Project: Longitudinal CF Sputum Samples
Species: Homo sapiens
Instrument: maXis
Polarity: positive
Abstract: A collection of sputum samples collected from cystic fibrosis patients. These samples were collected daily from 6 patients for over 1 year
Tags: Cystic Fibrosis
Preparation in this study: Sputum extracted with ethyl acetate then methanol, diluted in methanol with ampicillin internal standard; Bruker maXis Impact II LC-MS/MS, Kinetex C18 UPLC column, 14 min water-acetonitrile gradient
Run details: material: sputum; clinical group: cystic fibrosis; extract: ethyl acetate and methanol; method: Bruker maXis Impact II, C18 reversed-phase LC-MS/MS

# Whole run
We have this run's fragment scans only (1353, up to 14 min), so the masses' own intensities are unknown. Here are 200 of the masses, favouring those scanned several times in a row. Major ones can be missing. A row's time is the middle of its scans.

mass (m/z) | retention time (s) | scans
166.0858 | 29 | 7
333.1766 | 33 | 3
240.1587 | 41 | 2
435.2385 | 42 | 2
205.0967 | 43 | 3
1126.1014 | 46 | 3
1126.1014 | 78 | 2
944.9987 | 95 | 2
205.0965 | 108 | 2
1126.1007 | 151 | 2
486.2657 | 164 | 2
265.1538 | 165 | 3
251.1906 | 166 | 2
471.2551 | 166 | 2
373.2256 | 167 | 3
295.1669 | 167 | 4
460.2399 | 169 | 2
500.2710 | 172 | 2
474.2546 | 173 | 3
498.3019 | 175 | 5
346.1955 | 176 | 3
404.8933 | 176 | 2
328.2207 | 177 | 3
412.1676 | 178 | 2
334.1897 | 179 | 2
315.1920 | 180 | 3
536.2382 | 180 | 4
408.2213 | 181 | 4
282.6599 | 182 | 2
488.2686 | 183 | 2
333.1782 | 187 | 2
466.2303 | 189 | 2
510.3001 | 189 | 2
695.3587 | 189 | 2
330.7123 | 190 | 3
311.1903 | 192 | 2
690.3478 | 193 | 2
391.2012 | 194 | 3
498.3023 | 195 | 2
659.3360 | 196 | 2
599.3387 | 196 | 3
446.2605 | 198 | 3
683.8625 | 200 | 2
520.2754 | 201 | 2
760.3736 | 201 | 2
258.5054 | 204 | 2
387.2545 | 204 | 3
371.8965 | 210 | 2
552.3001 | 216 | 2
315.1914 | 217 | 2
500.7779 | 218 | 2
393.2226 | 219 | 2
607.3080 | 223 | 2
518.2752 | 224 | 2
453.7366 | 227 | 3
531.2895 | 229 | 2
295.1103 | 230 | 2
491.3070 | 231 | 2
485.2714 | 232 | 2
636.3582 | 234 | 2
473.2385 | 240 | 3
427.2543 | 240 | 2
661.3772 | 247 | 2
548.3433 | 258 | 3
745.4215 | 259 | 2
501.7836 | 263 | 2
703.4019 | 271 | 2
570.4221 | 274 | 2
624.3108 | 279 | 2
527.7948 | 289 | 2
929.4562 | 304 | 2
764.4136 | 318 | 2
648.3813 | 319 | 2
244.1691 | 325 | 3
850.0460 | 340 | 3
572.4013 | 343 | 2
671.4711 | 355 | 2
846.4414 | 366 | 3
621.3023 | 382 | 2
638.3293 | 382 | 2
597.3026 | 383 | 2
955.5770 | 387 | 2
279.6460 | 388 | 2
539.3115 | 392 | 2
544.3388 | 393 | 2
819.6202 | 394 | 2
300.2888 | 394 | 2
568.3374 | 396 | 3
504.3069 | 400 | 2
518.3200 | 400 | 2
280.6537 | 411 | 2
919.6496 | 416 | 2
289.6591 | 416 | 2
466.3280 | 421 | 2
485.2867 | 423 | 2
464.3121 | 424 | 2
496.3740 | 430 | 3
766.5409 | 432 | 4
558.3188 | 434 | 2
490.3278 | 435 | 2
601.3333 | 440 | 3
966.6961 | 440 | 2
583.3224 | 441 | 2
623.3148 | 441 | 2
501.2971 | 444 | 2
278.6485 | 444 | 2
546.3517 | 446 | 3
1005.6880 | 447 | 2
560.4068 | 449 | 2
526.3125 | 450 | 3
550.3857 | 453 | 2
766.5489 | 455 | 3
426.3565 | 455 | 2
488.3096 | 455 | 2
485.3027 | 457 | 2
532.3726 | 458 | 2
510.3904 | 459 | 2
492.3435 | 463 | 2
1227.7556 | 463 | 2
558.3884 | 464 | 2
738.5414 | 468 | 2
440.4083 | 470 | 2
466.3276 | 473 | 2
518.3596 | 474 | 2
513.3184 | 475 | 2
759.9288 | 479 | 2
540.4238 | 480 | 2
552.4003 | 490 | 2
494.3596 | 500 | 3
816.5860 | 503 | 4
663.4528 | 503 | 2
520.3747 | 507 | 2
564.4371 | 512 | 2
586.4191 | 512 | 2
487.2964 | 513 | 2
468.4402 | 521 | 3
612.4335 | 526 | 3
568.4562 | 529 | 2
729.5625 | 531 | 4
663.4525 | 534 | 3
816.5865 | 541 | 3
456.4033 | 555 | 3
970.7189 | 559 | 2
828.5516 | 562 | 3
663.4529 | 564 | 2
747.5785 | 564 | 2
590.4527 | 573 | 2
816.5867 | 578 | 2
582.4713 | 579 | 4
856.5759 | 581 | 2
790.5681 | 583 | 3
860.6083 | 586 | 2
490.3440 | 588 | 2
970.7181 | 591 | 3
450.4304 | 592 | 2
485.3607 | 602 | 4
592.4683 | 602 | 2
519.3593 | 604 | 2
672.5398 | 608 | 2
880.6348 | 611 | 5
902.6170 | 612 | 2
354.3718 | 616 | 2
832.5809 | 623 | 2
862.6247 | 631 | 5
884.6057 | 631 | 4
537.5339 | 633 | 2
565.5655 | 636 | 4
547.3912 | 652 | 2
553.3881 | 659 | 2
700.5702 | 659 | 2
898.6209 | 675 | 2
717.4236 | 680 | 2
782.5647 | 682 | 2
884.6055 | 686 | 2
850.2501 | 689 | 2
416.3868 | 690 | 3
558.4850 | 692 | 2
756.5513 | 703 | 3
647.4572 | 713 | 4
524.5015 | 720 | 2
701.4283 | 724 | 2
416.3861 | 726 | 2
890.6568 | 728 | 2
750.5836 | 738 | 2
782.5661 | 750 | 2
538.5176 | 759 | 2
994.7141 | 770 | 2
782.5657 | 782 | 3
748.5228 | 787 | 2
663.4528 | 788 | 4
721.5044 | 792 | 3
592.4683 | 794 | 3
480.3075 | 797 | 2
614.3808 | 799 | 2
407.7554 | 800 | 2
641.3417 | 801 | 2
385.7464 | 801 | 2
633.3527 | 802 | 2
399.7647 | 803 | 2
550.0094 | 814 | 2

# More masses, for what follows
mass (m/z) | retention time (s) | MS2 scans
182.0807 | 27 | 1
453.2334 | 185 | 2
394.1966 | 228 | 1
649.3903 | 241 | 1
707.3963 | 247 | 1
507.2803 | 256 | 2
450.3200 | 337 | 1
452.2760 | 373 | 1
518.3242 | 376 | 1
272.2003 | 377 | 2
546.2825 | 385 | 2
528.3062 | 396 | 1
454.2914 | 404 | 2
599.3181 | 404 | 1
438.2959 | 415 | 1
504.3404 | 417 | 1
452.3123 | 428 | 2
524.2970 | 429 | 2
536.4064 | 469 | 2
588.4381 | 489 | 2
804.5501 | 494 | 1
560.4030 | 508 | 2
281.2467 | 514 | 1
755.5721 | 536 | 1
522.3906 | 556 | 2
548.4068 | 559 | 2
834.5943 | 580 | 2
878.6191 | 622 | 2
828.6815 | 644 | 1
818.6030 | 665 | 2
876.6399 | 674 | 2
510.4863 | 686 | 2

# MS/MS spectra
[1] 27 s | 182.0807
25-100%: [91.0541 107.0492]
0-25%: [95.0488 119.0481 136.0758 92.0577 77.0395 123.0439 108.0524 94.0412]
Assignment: Formula C9H11NO3, ion [M+H]+. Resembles Tyrosine (NC(Cc1ccc(O)cc1)C(=O)O) but not peak for peak; possibly an isomer. Compound class: Organic acids and derivatives / Carboxylic acids and derivatives.
Assigned peaks: 91.0541 C7H7+ loss of C2H5NO3; 95.0488 C6H7O+ loss of C3H5NO2; 107.0492 C7H7O+ loss of C2H5NO2; 119.0481 C8H7O+ loss of CH5NO2; 123.0439 C7H7O2+ loss of C2H5NO; 136.0758 C8H10NO+ loss of CH2O2

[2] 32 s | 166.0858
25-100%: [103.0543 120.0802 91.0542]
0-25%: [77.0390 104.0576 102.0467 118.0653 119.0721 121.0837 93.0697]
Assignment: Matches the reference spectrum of Phenylalanine. Formula C9H11NO2, ion [M+H]+, structure NC(Cc1ccccc1)C(=O)O. Belongs to Carboxylic acids and derivatives.
Assigned peaks: 77.0390 C6H5+ phenyl; 91.0542 C7H7+ benzyl/tropylium; 93.0697 C7H9+ (*Cc1ccccc1); 103.0543 C8H7+ loss of CH5NO2; 118.0653 C8H8N+ loss of CH4O2; 120.0802 C8H10N+ phenylalanine immonium

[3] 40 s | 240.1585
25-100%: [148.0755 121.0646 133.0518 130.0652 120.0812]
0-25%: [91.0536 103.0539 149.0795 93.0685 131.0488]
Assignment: Salbutamol, C13H21NO3, [M+H]+, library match (level 2). SMILES CC(C)(C)NCC(O)c1ccc(O)c(CO)c1 Isomers are not excluded. Class: Benzene and substituted derivatives.
Assigned peaks: 91.0536 C7H7+ benzyl/tropylium; 103.0539 C8H7+; 120.0812 C8H10N+; 121.0646 C8H9O+; 130.0652 C9H8N+; 131.0488 C9H7O+

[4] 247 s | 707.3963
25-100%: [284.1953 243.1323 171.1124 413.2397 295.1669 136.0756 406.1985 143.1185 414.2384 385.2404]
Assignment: Tentatively CC(C)CC(N)C(=O)NC(C(=O)NC(CCC(=O)O)C(=O)NC(C)C(=O)NC(CC(C)C)C(=O)NC(Cc1ccc(O)cc1)C(=O)O)C(C)C or a related isomer (C34H54N6O10, [M+H]+).
Assigned peaks: 136.0756 C8H10NO+; 143.1185 C7H15N2O+; 171.1124 C8H15N2O2+; 284.1953 C14H26N3O3+; 413.2397 C19H33N4O6+; 414.2384 C23H32N3O4+

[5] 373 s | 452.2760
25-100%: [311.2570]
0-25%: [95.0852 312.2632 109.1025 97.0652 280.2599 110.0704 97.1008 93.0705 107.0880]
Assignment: LPE 16:1, C21H42NO7P, [M+H]+; lysophosphatidylethanolamine by its class-specific fragments. The chain is known only by its carbons and double bonds.
Assigned peaks: 93.0705 C7H9+; 95.0852 C7H11+; 97.0652 C6H9O+; 97.1008 C7H13+; 311.2570 C19H35O3+

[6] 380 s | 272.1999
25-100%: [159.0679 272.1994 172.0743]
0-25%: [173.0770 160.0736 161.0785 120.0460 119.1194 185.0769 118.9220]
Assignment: [M+H]+ of C18H25NO; best candidate, uncertain: 2-Nonylquinolin-4(1h)-One, CCCCCCCCCc1cc(=O)c2ccccc2[nH]1. Likely class: Quinolines and derivatives. This scan alone may not settle the call.
Assigned peaks: 159.0679 C10H9NO+•; 172.0743 C11H10NO+; 272.1994 C18H26NO+ precursor
Candidates for C18H25NO [M+H]+, with the chance of each: 2-Nonylquinolin-4(1h)-One, CCCCCCCCCc1cc(=O)c2ccccc2[nH]1 (61%); 3-methyl-2-octyl-1H-quinolin-4-one, CCCCCCCCc1[nH]c2ccccc2c(=O)c1C (4%); something else (35%)

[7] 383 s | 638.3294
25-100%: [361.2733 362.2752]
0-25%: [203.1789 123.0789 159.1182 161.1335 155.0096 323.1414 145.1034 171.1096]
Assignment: A weak lead: LPI 20:4, C29H49O12P, [M+NH4]+. This scan alone may not settle the call.
Assigned peaks: 155.0096 C3H8O5P+; 203.1789 C15H23+; 361.2733 C23H37O3+

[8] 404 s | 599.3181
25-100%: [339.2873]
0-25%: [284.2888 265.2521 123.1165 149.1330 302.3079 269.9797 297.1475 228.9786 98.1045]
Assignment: Probably LPI 18:1, C27H51O12P, as [M+H]+.
Assigned peaks: 123.1165 C9H15+; 149.1330 C11H17+; 265.2521 C18H33O+; 297.1475 C19H21O3+; 339.2873 C21H39O3+

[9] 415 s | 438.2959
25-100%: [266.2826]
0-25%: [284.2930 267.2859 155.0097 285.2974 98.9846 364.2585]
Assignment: Lipid LPE O-16:1 (C21H44NO6P, [M+H]+), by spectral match. (ether lysophosphatidylethanolamine).
Assigned peaks: 98.9846 H4O4P+; 155.0097 C3H8O5P+; 266.2826 C18H36N+; 284.2930 C18H38NO+; 364.2585 C18H39NO4P+ loss of C3H6O2

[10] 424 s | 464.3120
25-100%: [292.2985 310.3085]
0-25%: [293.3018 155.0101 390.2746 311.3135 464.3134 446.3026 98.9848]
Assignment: [M+H]+ of LPE O-18:2, C23H46NO6P; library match, given at the level the spectrum supports. Belongs to ether lysophosphatidylethanolamine.
Assigned peaks: 155.0101 C3H8O5P+; 292.2985 C20H38N+; 310.3085 C20H40NO+; 390.2746 C20H41NO4P+ loss of C3H6O2; 446.3026 C23H45NO5P+ loss of H2O; 464.3134 C23H47NO6P+ precursor

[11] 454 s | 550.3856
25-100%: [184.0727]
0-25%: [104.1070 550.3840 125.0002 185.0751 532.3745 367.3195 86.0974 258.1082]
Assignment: [M+H]+ of LPC 20:1, C28H56NO7P (rule-based lipid annotation).
Assigned peaks: 104.1070 C5H14NO+; 125.0002 C2H6O4P+; 184.0727 C5H15NO4P+; 532.3745 C28H55NO6P+ loss of H2O; 550.3840 C28H57NO7P+ precursor

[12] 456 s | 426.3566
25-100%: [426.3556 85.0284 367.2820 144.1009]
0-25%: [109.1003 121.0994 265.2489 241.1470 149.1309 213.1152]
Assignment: Fragments are those of a acylcarnitine. Mass fits CAR 18:1, C25H47NO4, as [M+H]+.
Assigned peaks: 85.0284 C4H5O2+; 109.1003 C8H13+; 144.1009 C7H14NO2+; 367.2820 C22H39O4+ loss of C3H9N; 426.3556 C25H48NO4+ precursor

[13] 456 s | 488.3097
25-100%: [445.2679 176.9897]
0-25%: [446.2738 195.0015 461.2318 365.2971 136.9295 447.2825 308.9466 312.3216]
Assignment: Probably LPE O-18:1, C23H48NO6P, as [M+Na]+.
Assigned peaks: 195.0015 C3H9NaO6P+; 445.2679 C21H43NaO6P+ loss of C2H5N; 447.2825 C21H45NaO6P+ loss of C2H3N

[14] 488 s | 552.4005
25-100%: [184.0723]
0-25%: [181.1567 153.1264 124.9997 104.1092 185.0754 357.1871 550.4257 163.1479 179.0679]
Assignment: A weak lead: PC O-20:0, C28H58NO7P, [M+H]+.
Assigned peaks: 124.9997 C2H6O4P+; 153.1264 C10H17O+; 163.1479 C12H19+; 184.0723 C5H15NO4P+

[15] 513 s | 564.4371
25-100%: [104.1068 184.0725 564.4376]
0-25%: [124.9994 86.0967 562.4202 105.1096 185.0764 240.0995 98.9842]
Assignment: A weak lead: LPC O-22:1, C30H62NO6P, [M+H]+.
Assigned peaks: 86.0967 C5H12N+; 104.1068 C5H14NO+; 124.9994 C2H6O4P+; 184.0725 C5H15NO4P+; 564.4376 C30H63NO6P+ precursor

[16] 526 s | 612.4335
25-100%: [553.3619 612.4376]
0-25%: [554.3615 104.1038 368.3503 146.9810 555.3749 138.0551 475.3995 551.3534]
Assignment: A weak lead: LPC O-24:2, C32H64NO6P, [M+Na]+. Another ion of the same compound would help confirm this.
Assigned peaks: 138.0551 C7H8NO2+; 146.9810 C2H5NaO4P+; 368.3503 C23H46NO2+; 553.3619 C29H55NaO6P+ loss of C3H9N; 555.3749 C29H57NaO6P+ loss of C3H7N; 612.4376 C32H64NNaO6P+ precursor

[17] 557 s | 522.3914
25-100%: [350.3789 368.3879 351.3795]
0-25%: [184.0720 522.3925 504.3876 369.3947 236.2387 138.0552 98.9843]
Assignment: A weak lead: LPE O-22:1, C27H56NO6P, [M+H]+.
Assigned peaks: 98.9843 H4O4P+; 138.0552 C7H8NO2+; 184.0720 C5H15NO4P+; 350.3789 C24H48N+; 368.3879 C24H50NO+; 522.3925 C27H57NO6P+ precursor

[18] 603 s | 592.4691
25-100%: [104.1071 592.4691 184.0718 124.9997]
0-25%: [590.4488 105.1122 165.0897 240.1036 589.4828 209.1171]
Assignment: Probably LPC O-24:1, C32H66NO6P, as [M+H]+.
Assigned peaks: 104.1071 C5H14NO+; 124.9997 C2H6O4P+; 165.0897 C10H13O2+; 209.1171 C12H17O3+; 592.4691 C32H67NO6P+ precursor

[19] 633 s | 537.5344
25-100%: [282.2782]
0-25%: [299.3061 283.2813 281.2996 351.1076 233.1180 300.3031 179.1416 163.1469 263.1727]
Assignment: Tentatively N-[2-(hexadecanoylamino)ethyl]hexadecanamide, CCCCCCCCCCCCCCCC(=O)NCCNC(=O)CCCCCCCCCCCCCCC or a related isomer (C34H68N2O2, [M+H]+). Likely class: Fatty Acyls.
Assigned peaks: 282.2782 C18H36NO+; 299.3061 C18H39N2O+

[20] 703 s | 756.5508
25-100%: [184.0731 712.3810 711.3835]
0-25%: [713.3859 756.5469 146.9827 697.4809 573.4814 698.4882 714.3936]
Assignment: Probably PC 34:3, C42H78NO8P, as [M+H]+.

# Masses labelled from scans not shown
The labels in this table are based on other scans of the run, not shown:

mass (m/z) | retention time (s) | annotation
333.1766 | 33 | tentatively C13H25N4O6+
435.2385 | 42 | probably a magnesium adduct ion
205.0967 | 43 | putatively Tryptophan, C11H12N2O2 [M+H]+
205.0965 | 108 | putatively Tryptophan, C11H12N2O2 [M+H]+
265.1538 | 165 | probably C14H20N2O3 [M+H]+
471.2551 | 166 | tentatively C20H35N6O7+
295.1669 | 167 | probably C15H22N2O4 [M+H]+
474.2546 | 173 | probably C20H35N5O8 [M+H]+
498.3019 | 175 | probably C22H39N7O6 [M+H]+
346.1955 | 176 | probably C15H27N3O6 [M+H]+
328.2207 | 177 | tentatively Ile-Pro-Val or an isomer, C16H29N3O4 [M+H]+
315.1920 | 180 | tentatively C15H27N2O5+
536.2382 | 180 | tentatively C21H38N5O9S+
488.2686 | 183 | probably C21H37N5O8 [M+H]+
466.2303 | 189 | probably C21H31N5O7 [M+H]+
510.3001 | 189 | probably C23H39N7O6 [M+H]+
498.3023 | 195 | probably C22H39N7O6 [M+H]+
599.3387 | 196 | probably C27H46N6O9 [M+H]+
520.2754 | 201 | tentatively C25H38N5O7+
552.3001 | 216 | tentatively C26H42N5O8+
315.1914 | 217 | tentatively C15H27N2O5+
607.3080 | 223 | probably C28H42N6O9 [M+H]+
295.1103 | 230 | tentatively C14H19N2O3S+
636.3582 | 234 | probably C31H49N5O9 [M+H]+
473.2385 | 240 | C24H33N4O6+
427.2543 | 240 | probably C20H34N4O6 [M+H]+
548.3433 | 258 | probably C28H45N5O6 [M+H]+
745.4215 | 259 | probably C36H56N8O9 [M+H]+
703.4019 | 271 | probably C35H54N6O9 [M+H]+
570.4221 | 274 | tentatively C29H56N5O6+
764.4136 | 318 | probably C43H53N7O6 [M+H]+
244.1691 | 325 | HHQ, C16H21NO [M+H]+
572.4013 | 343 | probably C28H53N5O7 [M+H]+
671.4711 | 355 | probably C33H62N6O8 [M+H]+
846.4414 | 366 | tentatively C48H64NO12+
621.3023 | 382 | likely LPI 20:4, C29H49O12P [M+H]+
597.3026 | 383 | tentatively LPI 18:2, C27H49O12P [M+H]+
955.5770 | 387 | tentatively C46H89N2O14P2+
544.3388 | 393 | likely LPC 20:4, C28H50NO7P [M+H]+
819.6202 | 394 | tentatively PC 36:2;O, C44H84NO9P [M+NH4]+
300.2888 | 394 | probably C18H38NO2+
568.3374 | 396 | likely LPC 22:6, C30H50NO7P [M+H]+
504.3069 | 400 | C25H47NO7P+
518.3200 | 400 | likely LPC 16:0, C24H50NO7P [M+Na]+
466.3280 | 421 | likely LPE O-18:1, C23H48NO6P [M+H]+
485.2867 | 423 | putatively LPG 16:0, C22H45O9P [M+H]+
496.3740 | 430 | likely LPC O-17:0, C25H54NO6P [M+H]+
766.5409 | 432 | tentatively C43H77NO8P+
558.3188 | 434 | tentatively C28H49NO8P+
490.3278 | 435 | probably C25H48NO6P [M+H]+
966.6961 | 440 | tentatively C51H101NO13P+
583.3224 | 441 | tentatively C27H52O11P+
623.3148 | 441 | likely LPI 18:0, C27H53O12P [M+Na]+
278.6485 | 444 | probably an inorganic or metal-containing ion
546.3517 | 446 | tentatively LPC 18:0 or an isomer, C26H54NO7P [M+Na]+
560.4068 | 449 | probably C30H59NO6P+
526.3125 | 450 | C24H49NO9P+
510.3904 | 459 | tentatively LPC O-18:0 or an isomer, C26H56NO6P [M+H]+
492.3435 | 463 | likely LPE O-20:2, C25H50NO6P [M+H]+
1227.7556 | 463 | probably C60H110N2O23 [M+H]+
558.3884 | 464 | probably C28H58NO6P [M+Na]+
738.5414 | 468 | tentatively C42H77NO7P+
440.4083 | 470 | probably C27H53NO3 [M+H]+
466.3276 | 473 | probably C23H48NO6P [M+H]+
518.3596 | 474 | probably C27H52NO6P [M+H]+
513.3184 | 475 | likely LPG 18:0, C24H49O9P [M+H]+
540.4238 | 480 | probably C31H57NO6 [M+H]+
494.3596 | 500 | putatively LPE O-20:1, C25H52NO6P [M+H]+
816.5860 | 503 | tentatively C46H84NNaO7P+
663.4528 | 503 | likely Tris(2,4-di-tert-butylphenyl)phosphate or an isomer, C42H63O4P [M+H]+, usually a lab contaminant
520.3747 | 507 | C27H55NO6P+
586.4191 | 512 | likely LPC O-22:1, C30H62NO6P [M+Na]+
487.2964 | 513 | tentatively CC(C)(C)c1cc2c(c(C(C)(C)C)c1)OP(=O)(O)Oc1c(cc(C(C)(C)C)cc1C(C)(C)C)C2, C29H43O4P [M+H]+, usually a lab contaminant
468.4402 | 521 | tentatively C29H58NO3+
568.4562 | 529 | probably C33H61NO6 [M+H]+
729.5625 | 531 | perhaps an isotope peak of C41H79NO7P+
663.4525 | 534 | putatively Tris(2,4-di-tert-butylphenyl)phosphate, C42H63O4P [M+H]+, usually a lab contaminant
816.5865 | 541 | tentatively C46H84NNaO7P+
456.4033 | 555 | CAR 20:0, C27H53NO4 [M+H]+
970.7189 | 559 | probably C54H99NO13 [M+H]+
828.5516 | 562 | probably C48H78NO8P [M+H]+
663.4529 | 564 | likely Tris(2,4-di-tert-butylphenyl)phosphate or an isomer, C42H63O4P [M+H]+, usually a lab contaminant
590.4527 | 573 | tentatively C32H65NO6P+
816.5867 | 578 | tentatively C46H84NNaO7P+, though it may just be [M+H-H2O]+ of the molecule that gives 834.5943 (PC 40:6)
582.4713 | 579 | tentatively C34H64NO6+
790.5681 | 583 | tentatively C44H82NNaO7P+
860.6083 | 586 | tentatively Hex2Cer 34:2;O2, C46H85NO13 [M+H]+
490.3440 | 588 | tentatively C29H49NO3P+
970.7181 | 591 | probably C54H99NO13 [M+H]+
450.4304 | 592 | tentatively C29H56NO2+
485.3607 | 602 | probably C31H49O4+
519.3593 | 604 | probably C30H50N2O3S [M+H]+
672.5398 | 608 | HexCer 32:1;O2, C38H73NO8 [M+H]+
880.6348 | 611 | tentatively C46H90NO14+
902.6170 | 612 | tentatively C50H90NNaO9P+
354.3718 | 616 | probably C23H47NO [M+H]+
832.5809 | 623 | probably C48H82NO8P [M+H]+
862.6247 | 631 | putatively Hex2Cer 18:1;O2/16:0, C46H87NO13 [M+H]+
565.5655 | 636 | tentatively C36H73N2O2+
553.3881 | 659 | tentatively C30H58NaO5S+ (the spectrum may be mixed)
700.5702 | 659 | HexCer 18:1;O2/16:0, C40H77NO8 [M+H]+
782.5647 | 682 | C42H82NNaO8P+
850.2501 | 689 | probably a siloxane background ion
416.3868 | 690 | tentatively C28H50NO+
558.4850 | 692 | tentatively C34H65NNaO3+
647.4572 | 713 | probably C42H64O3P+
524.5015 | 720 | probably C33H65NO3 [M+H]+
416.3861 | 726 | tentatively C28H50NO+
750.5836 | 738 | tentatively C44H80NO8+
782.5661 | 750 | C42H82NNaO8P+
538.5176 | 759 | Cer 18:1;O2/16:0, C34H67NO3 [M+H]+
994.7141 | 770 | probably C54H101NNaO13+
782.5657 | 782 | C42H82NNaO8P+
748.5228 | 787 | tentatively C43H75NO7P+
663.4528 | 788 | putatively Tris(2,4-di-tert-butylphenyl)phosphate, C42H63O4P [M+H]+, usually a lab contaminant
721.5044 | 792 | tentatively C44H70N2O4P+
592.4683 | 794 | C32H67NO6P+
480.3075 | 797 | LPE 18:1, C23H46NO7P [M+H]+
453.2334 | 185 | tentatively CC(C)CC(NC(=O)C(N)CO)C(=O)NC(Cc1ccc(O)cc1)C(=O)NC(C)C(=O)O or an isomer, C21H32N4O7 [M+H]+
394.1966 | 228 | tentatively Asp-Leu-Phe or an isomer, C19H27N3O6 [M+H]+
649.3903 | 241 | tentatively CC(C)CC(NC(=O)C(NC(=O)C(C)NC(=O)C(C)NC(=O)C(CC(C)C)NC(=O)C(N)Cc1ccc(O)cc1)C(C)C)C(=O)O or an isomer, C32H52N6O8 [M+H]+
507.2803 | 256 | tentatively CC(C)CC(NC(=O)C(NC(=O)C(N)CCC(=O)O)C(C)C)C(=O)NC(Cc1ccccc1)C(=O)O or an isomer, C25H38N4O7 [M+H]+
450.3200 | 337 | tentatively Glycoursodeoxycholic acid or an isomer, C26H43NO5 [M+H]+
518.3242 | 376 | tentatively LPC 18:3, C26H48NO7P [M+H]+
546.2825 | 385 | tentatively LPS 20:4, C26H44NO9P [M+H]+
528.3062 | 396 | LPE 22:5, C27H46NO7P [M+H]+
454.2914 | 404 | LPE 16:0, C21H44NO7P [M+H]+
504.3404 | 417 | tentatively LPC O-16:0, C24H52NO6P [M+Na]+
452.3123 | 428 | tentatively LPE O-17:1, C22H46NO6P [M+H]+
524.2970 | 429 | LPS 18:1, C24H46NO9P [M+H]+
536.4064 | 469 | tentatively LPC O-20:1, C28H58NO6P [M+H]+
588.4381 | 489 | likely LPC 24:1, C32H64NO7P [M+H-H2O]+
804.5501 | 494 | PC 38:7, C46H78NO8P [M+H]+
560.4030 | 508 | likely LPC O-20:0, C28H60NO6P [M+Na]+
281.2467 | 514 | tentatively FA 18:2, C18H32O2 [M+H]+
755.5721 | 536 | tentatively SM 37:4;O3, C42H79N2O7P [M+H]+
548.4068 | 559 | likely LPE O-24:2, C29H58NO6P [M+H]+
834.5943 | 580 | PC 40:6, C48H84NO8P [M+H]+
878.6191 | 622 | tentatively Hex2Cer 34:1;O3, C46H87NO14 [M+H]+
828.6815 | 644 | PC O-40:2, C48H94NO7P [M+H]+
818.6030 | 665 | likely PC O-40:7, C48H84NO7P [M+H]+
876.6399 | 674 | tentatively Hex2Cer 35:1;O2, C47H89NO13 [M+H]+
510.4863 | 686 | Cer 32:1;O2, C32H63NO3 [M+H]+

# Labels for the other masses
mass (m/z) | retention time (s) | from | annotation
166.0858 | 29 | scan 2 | putatively Phenylalanine, C9H11NO2 [M+H]+
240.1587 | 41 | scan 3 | putatively Salbutamol, C13H21NO3 [M+H]+
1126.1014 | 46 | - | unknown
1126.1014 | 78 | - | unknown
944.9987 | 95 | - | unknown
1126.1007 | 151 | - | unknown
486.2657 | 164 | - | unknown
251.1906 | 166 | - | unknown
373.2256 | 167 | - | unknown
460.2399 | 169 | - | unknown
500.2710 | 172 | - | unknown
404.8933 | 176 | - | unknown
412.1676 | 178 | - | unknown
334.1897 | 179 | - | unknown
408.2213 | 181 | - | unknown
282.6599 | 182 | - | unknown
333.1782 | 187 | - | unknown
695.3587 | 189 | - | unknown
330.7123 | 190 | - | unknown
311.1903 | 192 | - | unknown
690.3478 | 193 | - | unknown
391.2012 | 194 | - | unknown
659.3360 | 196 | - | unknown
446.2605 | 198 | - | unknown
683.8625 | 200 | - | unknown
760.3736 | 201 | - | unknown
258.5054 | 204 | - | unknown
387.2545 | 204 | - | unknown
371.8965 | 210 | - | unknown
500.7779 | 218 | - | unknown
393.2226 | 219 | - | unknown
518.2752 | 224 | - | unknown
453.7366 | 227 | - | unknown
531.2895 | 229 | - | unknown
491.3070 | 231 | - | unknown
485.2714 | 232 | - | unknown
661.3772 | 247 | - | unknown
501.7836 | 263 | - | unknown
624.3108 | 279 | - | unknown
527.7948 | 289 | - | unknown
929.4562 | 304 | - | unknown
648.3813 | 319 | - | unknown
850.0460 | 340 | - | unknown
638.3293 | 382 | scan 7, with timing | probably [M+NH4]+ of the molecule that gives 621.3023 (likely LPI 20:4)
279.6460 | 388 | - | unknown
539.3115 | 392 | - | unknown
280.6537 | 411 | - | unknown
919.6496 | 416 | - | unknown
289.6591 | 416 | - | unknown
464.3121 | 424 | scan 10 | putatively LPE O-18:2, C23H46NO6P [M+H]+
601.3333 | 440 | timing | probably [M+H]+ of the molecule that gives 623.3148 (likely LPI 18:0)
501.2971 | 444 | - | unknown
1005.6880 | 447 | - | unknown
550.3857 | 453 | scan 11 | LPC 20:1, C28H56NO7P [M+H]+
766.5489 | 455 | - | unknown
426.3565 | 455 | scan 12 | CAR 18:1, C25H47NO4 [M+H]+
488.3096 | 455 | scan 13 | likely LPE O-18:1, C23H48NO6P [M+Na]+
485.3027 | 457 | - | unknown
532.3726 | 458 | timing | probably [M+Na]+ of the molecule that gives 510.3904 (tentatively LPC O-18:0 or an isomer)
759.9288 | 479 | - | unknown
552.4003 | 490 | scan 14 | tentatively PC O-20:0, C28H58NO7P [M+H]+
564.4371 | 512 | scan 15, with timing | probably [M+H]+ of the molecule that gives 586.4191 (likely LPC O-22:1)
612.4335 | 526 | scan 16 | tentatively LPC O-24:2, C32H64NO6P [M+Na]+
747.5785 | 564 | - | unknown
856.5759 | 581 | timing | probably [M+Na]+ of the molecule that gives 834.5943 (PC 40:6)
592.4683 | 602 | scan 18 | likely LPC O-24:1, C32H66NO6P [M+H]+
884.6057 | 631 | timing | probably [M+Na]+ of the molecule that gives 862.6247 (putatively Hex2Cer 18:1;O2/16:0)
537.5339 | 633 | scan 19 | tentatively N-[2-(hexadecanoylamino)ethyl]hexadecanamide or an isomer, C34H68N2O2 [M+H]+, usually a lab contaminant
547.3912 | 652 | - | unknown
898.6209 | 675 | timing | probably [M+Na]+ of the molecule that gives 876.6399 (tentatively Hex2Cer 35:1;O2)
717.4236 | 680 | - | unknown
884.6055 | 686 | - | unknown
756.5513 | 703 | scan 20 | likely PC 34:3, C42H78NO8P [M+H]+
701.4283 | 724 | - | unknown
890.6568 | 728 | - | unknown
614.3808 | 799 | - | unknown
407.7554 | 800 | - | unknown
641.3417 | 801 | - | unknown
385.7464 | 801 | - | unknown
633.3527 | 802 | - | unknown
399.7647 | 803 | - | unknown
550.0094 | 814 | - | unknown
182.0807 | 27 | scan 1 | tentatively Tyrosine or an isomer, C9H11NO3 [M+H]+
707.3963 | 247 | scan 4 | tentatively CC(C)CC(N)C(=O)NC(C(=O)NC(CCC(=O)O)C(=O)NC(C)C(=O)NC(CC(C)C)C(=O)NC(Cc1ccc(O)cc1)C(=O)O)C(C)C or an isomer, C34H54N6O10 [M+H]+
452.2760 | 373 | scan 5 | LPE 16:1, C21H42NO7P [M+H]+
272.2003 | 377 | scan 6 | tentatively 2-Nonylquinolin-4(1h)-One, C18H25NO [M+H]+
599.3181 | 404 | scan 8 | likely LPI 18:1, C27H51O12P [M+H]+
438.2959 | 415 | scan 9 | putatively LPE O-16:1, C21H44NO6P [M+H]+
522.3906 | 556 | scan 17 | tentatively LPE O-22:1, C27H56NO6P [M+H]+

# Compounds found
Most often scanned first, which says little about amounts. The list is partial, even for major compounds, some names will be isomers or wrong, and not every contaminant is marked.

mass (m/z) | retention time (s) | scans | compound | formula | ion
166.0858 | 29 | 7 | putatively Phenylalanine | C9H11NO2 | [M+H]+
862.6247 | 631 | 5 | putatively Hex2Cer 18:1;O2/16:0 | C46H87NO13 | [M+H]+
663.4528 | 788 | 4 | putatively Tris(2,4-di-tert-butylphenyl)phosphate, usually a lab contaminant | C42H63O4P | [M+H]+
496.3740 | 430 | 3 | likely LPC O-17:0 | C25H54NO6P | [M+H]+
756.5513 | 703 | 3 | likely PC 34:3 | C42H78NO8P | [M+H]+
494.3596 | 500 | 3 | putatively LPE O-20:1 | C25H52NO6P | [M+H]+
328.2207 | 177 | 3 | tentatively Ile-Pro-Val or an isomer | C16H29N3O4 | [M+H]+
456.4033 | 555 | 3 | CAR 20:0 | C27H53NO4 | [M+H]+
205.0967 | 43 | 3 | putatively Tryptophan | C11H12N2O2 | [M+H]+
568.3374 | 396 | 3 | likely LPC 22:6 | C30H50NO7P | [M+H]+
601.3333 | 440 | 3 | likely LPI 18:0 | C27H53O12P | probably [M+H]+
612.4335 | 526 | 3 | tentatively LPC O-24:2 | C32H64NO6P | [M+Na]+
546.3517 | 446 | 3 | tentatively LPC 18:0 or an isomer | C26H54NO7P | [M+Na]+
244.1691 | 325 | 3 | HHQ | C16H21NO | [M+H]+
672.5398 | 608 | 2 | HexCer 32:1;O2 | C38H73NO8 | [M+H]+
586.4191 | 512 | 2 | likely LPC O-22:1 | C30H62NO6P | [M+Na]+
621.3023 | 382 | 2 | likely LPI 20:4 | C29H49O12P | [M+H]+
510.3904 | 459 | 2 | tentatively LPC O-18:0 or an isomer | C26H56NO6P | [M+H]+
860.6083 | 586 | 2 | tentatively Hex2Cer 34:2;O2 | C46H85NO13 | [M+H]+
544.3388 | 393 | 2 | likely LPC 20:4 | C28H50NO7P | [M+H]+
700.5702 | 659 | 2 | HexCer 18:1;O2/16:0 | C40H77NO8 | [M+H]+
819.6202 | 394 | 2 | tentatively PC 36:2;O | C44H84NO9P | [M+NH4]+
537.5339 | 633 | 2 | tentatively N-[2-(hexadecanoylamino)ethyl]hexadecanamide or an isomer, usually a lab contaminant | C34H68N2O2 | [M+H]+
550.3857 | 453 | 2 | LPC 20:1 | C28H56NO7P | [M+H]+
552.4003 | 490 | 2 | tentatively PC O-20:0 | C28H58NO7P | [M+H]+
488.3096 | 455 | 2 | likely LPE O-18:1 | C23H48NO6P | [M+Na]+
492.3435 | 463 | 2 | likely LPE O-20:2 | C25H50NO6P | [M+H]+
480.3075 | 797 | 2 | LPE 18:1 | C23H46NO7P | [M+H]+
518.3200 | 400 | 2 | likely LPC 16:0 | C24H50NO7P | [M+Na]+
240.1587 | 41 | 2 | putatively Salbutamol | C13H21NO3 | [M+H]+
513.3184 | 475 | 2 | likely LPG 18:0 | C24H49O9P | [M+H]+
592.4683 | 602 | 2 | likely LPC O-24:1 | C32H66NO6P | [M+H]+
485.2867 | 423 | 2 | putatively LPG 16:0 | C22H45O9P | [M+H]+
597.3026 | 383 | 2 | tentatively LPI 18:2 | C27H49O12P | [M+H]+
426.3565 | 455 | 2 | CAR 18:1 | C25H47NO4 | [M+H]+
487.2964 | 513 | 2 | tentatively CC(C)(C)c1cc2c(c(C(C)(C)C)c1)OP(=O)(O)Oc1c(cc(C(C)(C)C)cc1C(C)(C)C)C2, usually a lab contaminant | C29H43O4P | [M+H]+
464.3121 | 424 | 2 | putatively LPE O-18:2 | C23H46NO6P | [M+H]+
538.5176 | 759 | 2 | Cer 18:1;O2/16:0 | C34H67NO3 | [M+H]+
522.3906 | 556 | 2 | tentatively LPE O-22:1 | C27H56NO6P | [M+H]+
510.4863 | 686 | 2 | Cer 32:1;O2 | C32H63NO3 | [M+H]+
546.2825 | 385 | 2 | tentatively LPS 20:4 | C26H44NO9P | [M+H]+
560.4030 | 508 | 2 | likely LPC O-20:0 | C28H60NO6P | [M+Na]+
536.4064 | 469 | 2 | tentatively LPC O-20:1 | C28H58NO6P | [M+H]+
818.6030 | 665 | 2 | likely PC O-40:7 | C48H84NO7P | [M+H]+
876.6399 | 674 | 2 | tentatively Hex2Cer 35:1;O2 | C47H89NO13 | [M+H]+
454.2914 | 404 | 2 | LPE 16:0 | C21H44NO7P | [M+H]+
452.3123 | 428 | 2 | tentatively LPE O-17:1 | C22H46NO6P | [M+H]+
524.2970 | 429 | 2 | LPS 18:1 | C24H46NO9P | [M+H]+
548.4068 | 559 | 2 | likely LPE O-24:2 | C29H58NO6P | [M+H]+
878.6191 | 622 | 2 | tentatively Hex2Cer 34:1;O3 | C46H87NO14 | [M+H]+
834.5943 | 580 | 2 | PC 40:6 | C48H84NO8P | [M+H]+
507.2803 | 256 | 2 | tentatively CC(C)CC(NC(=O)C(NC(=O)C(N)CCC(=O)O)C(C)C)C(=O)NC(Cc1ccccc1)C(=O)O or an isomer | C25H38N4O7 | [M+H]+
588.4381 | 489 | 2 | likely LPC 24:1 | C32H64NO7P | [M+H-H2O]+
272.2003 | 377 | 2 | tentatively 2-Nonylquinolin-4(1h)-One | C18H25NO | [M+H]+
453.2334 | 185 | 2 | tentatively CC(C)CC(NC(=O)C(N)CO)C(=O)NC(Cc1ccc(O)cc1)C(=O)NC(C)C(=O)O or an isomer | C21H32N4O7 | [M+H]+
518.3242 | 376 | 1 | tentatively LPC 18:3 | C26H48NO7P | [M+H]+
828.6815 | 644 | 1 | PC O-40:2 | C48H94NO7P | [M+H]+
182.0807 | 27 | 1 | tentatively Tyrosine or an isomer | C9H11NO3 | [M+H]+
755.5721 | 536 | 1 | tentatively SM 37:4;O3 | C42H79N2O7P | [M+H]+
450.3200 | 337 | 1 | tentatively Glycoursodeoxycholic acid or an isomer | C26H43NO5 | [M+H]+
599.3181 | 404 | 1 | likely LPI 18:1 | C27H51O12P | [M+H]+
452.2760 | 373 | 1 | LPE 16:1 | C21H42NO7P | [M+H]+
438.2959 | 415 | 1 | putatively LPE O-16:1 | C21H44NO6P | [M+H]+
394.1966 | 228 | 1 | tentatively Asp-Leu-Phe or an isomer | C19H27N3O6 | [M+H]+
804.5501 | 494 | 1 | PC 38:7 | C46H78NO8P | [M+H]+
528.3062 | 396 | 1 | LPE 22:5 | C27H46NO7P | [M+H]+
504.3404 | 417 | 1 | tentatively LPC O-16:0 | C24H52NO6P | [M+Na]+
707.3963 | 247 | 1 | tentatively CC(C)CC(N)C(=O)NC(C(=O)NC(CCC(=O)O)C(=O)NC(C)C(=O)NC(CC(C)C)C(=O)NC(Cc1ccc(O)cc1)C(=O)O)C(C)C or an isomer | C34H54N6O10 | [M+H]+
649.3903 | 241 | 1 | tentatively CC(C)CC(NC(=O)C(NC(=O)C(C)NC(=O)C(C)NC(=O)C(CC(C)C)NC(=O)C(N)Cc1ccc(O)cc1)C(C)C)C(=O)O or an isomer | C32H52N6O8 | [M+H]+
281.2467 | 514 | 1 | tentatively FA 18:2 | C18H32O2 | [M+H]+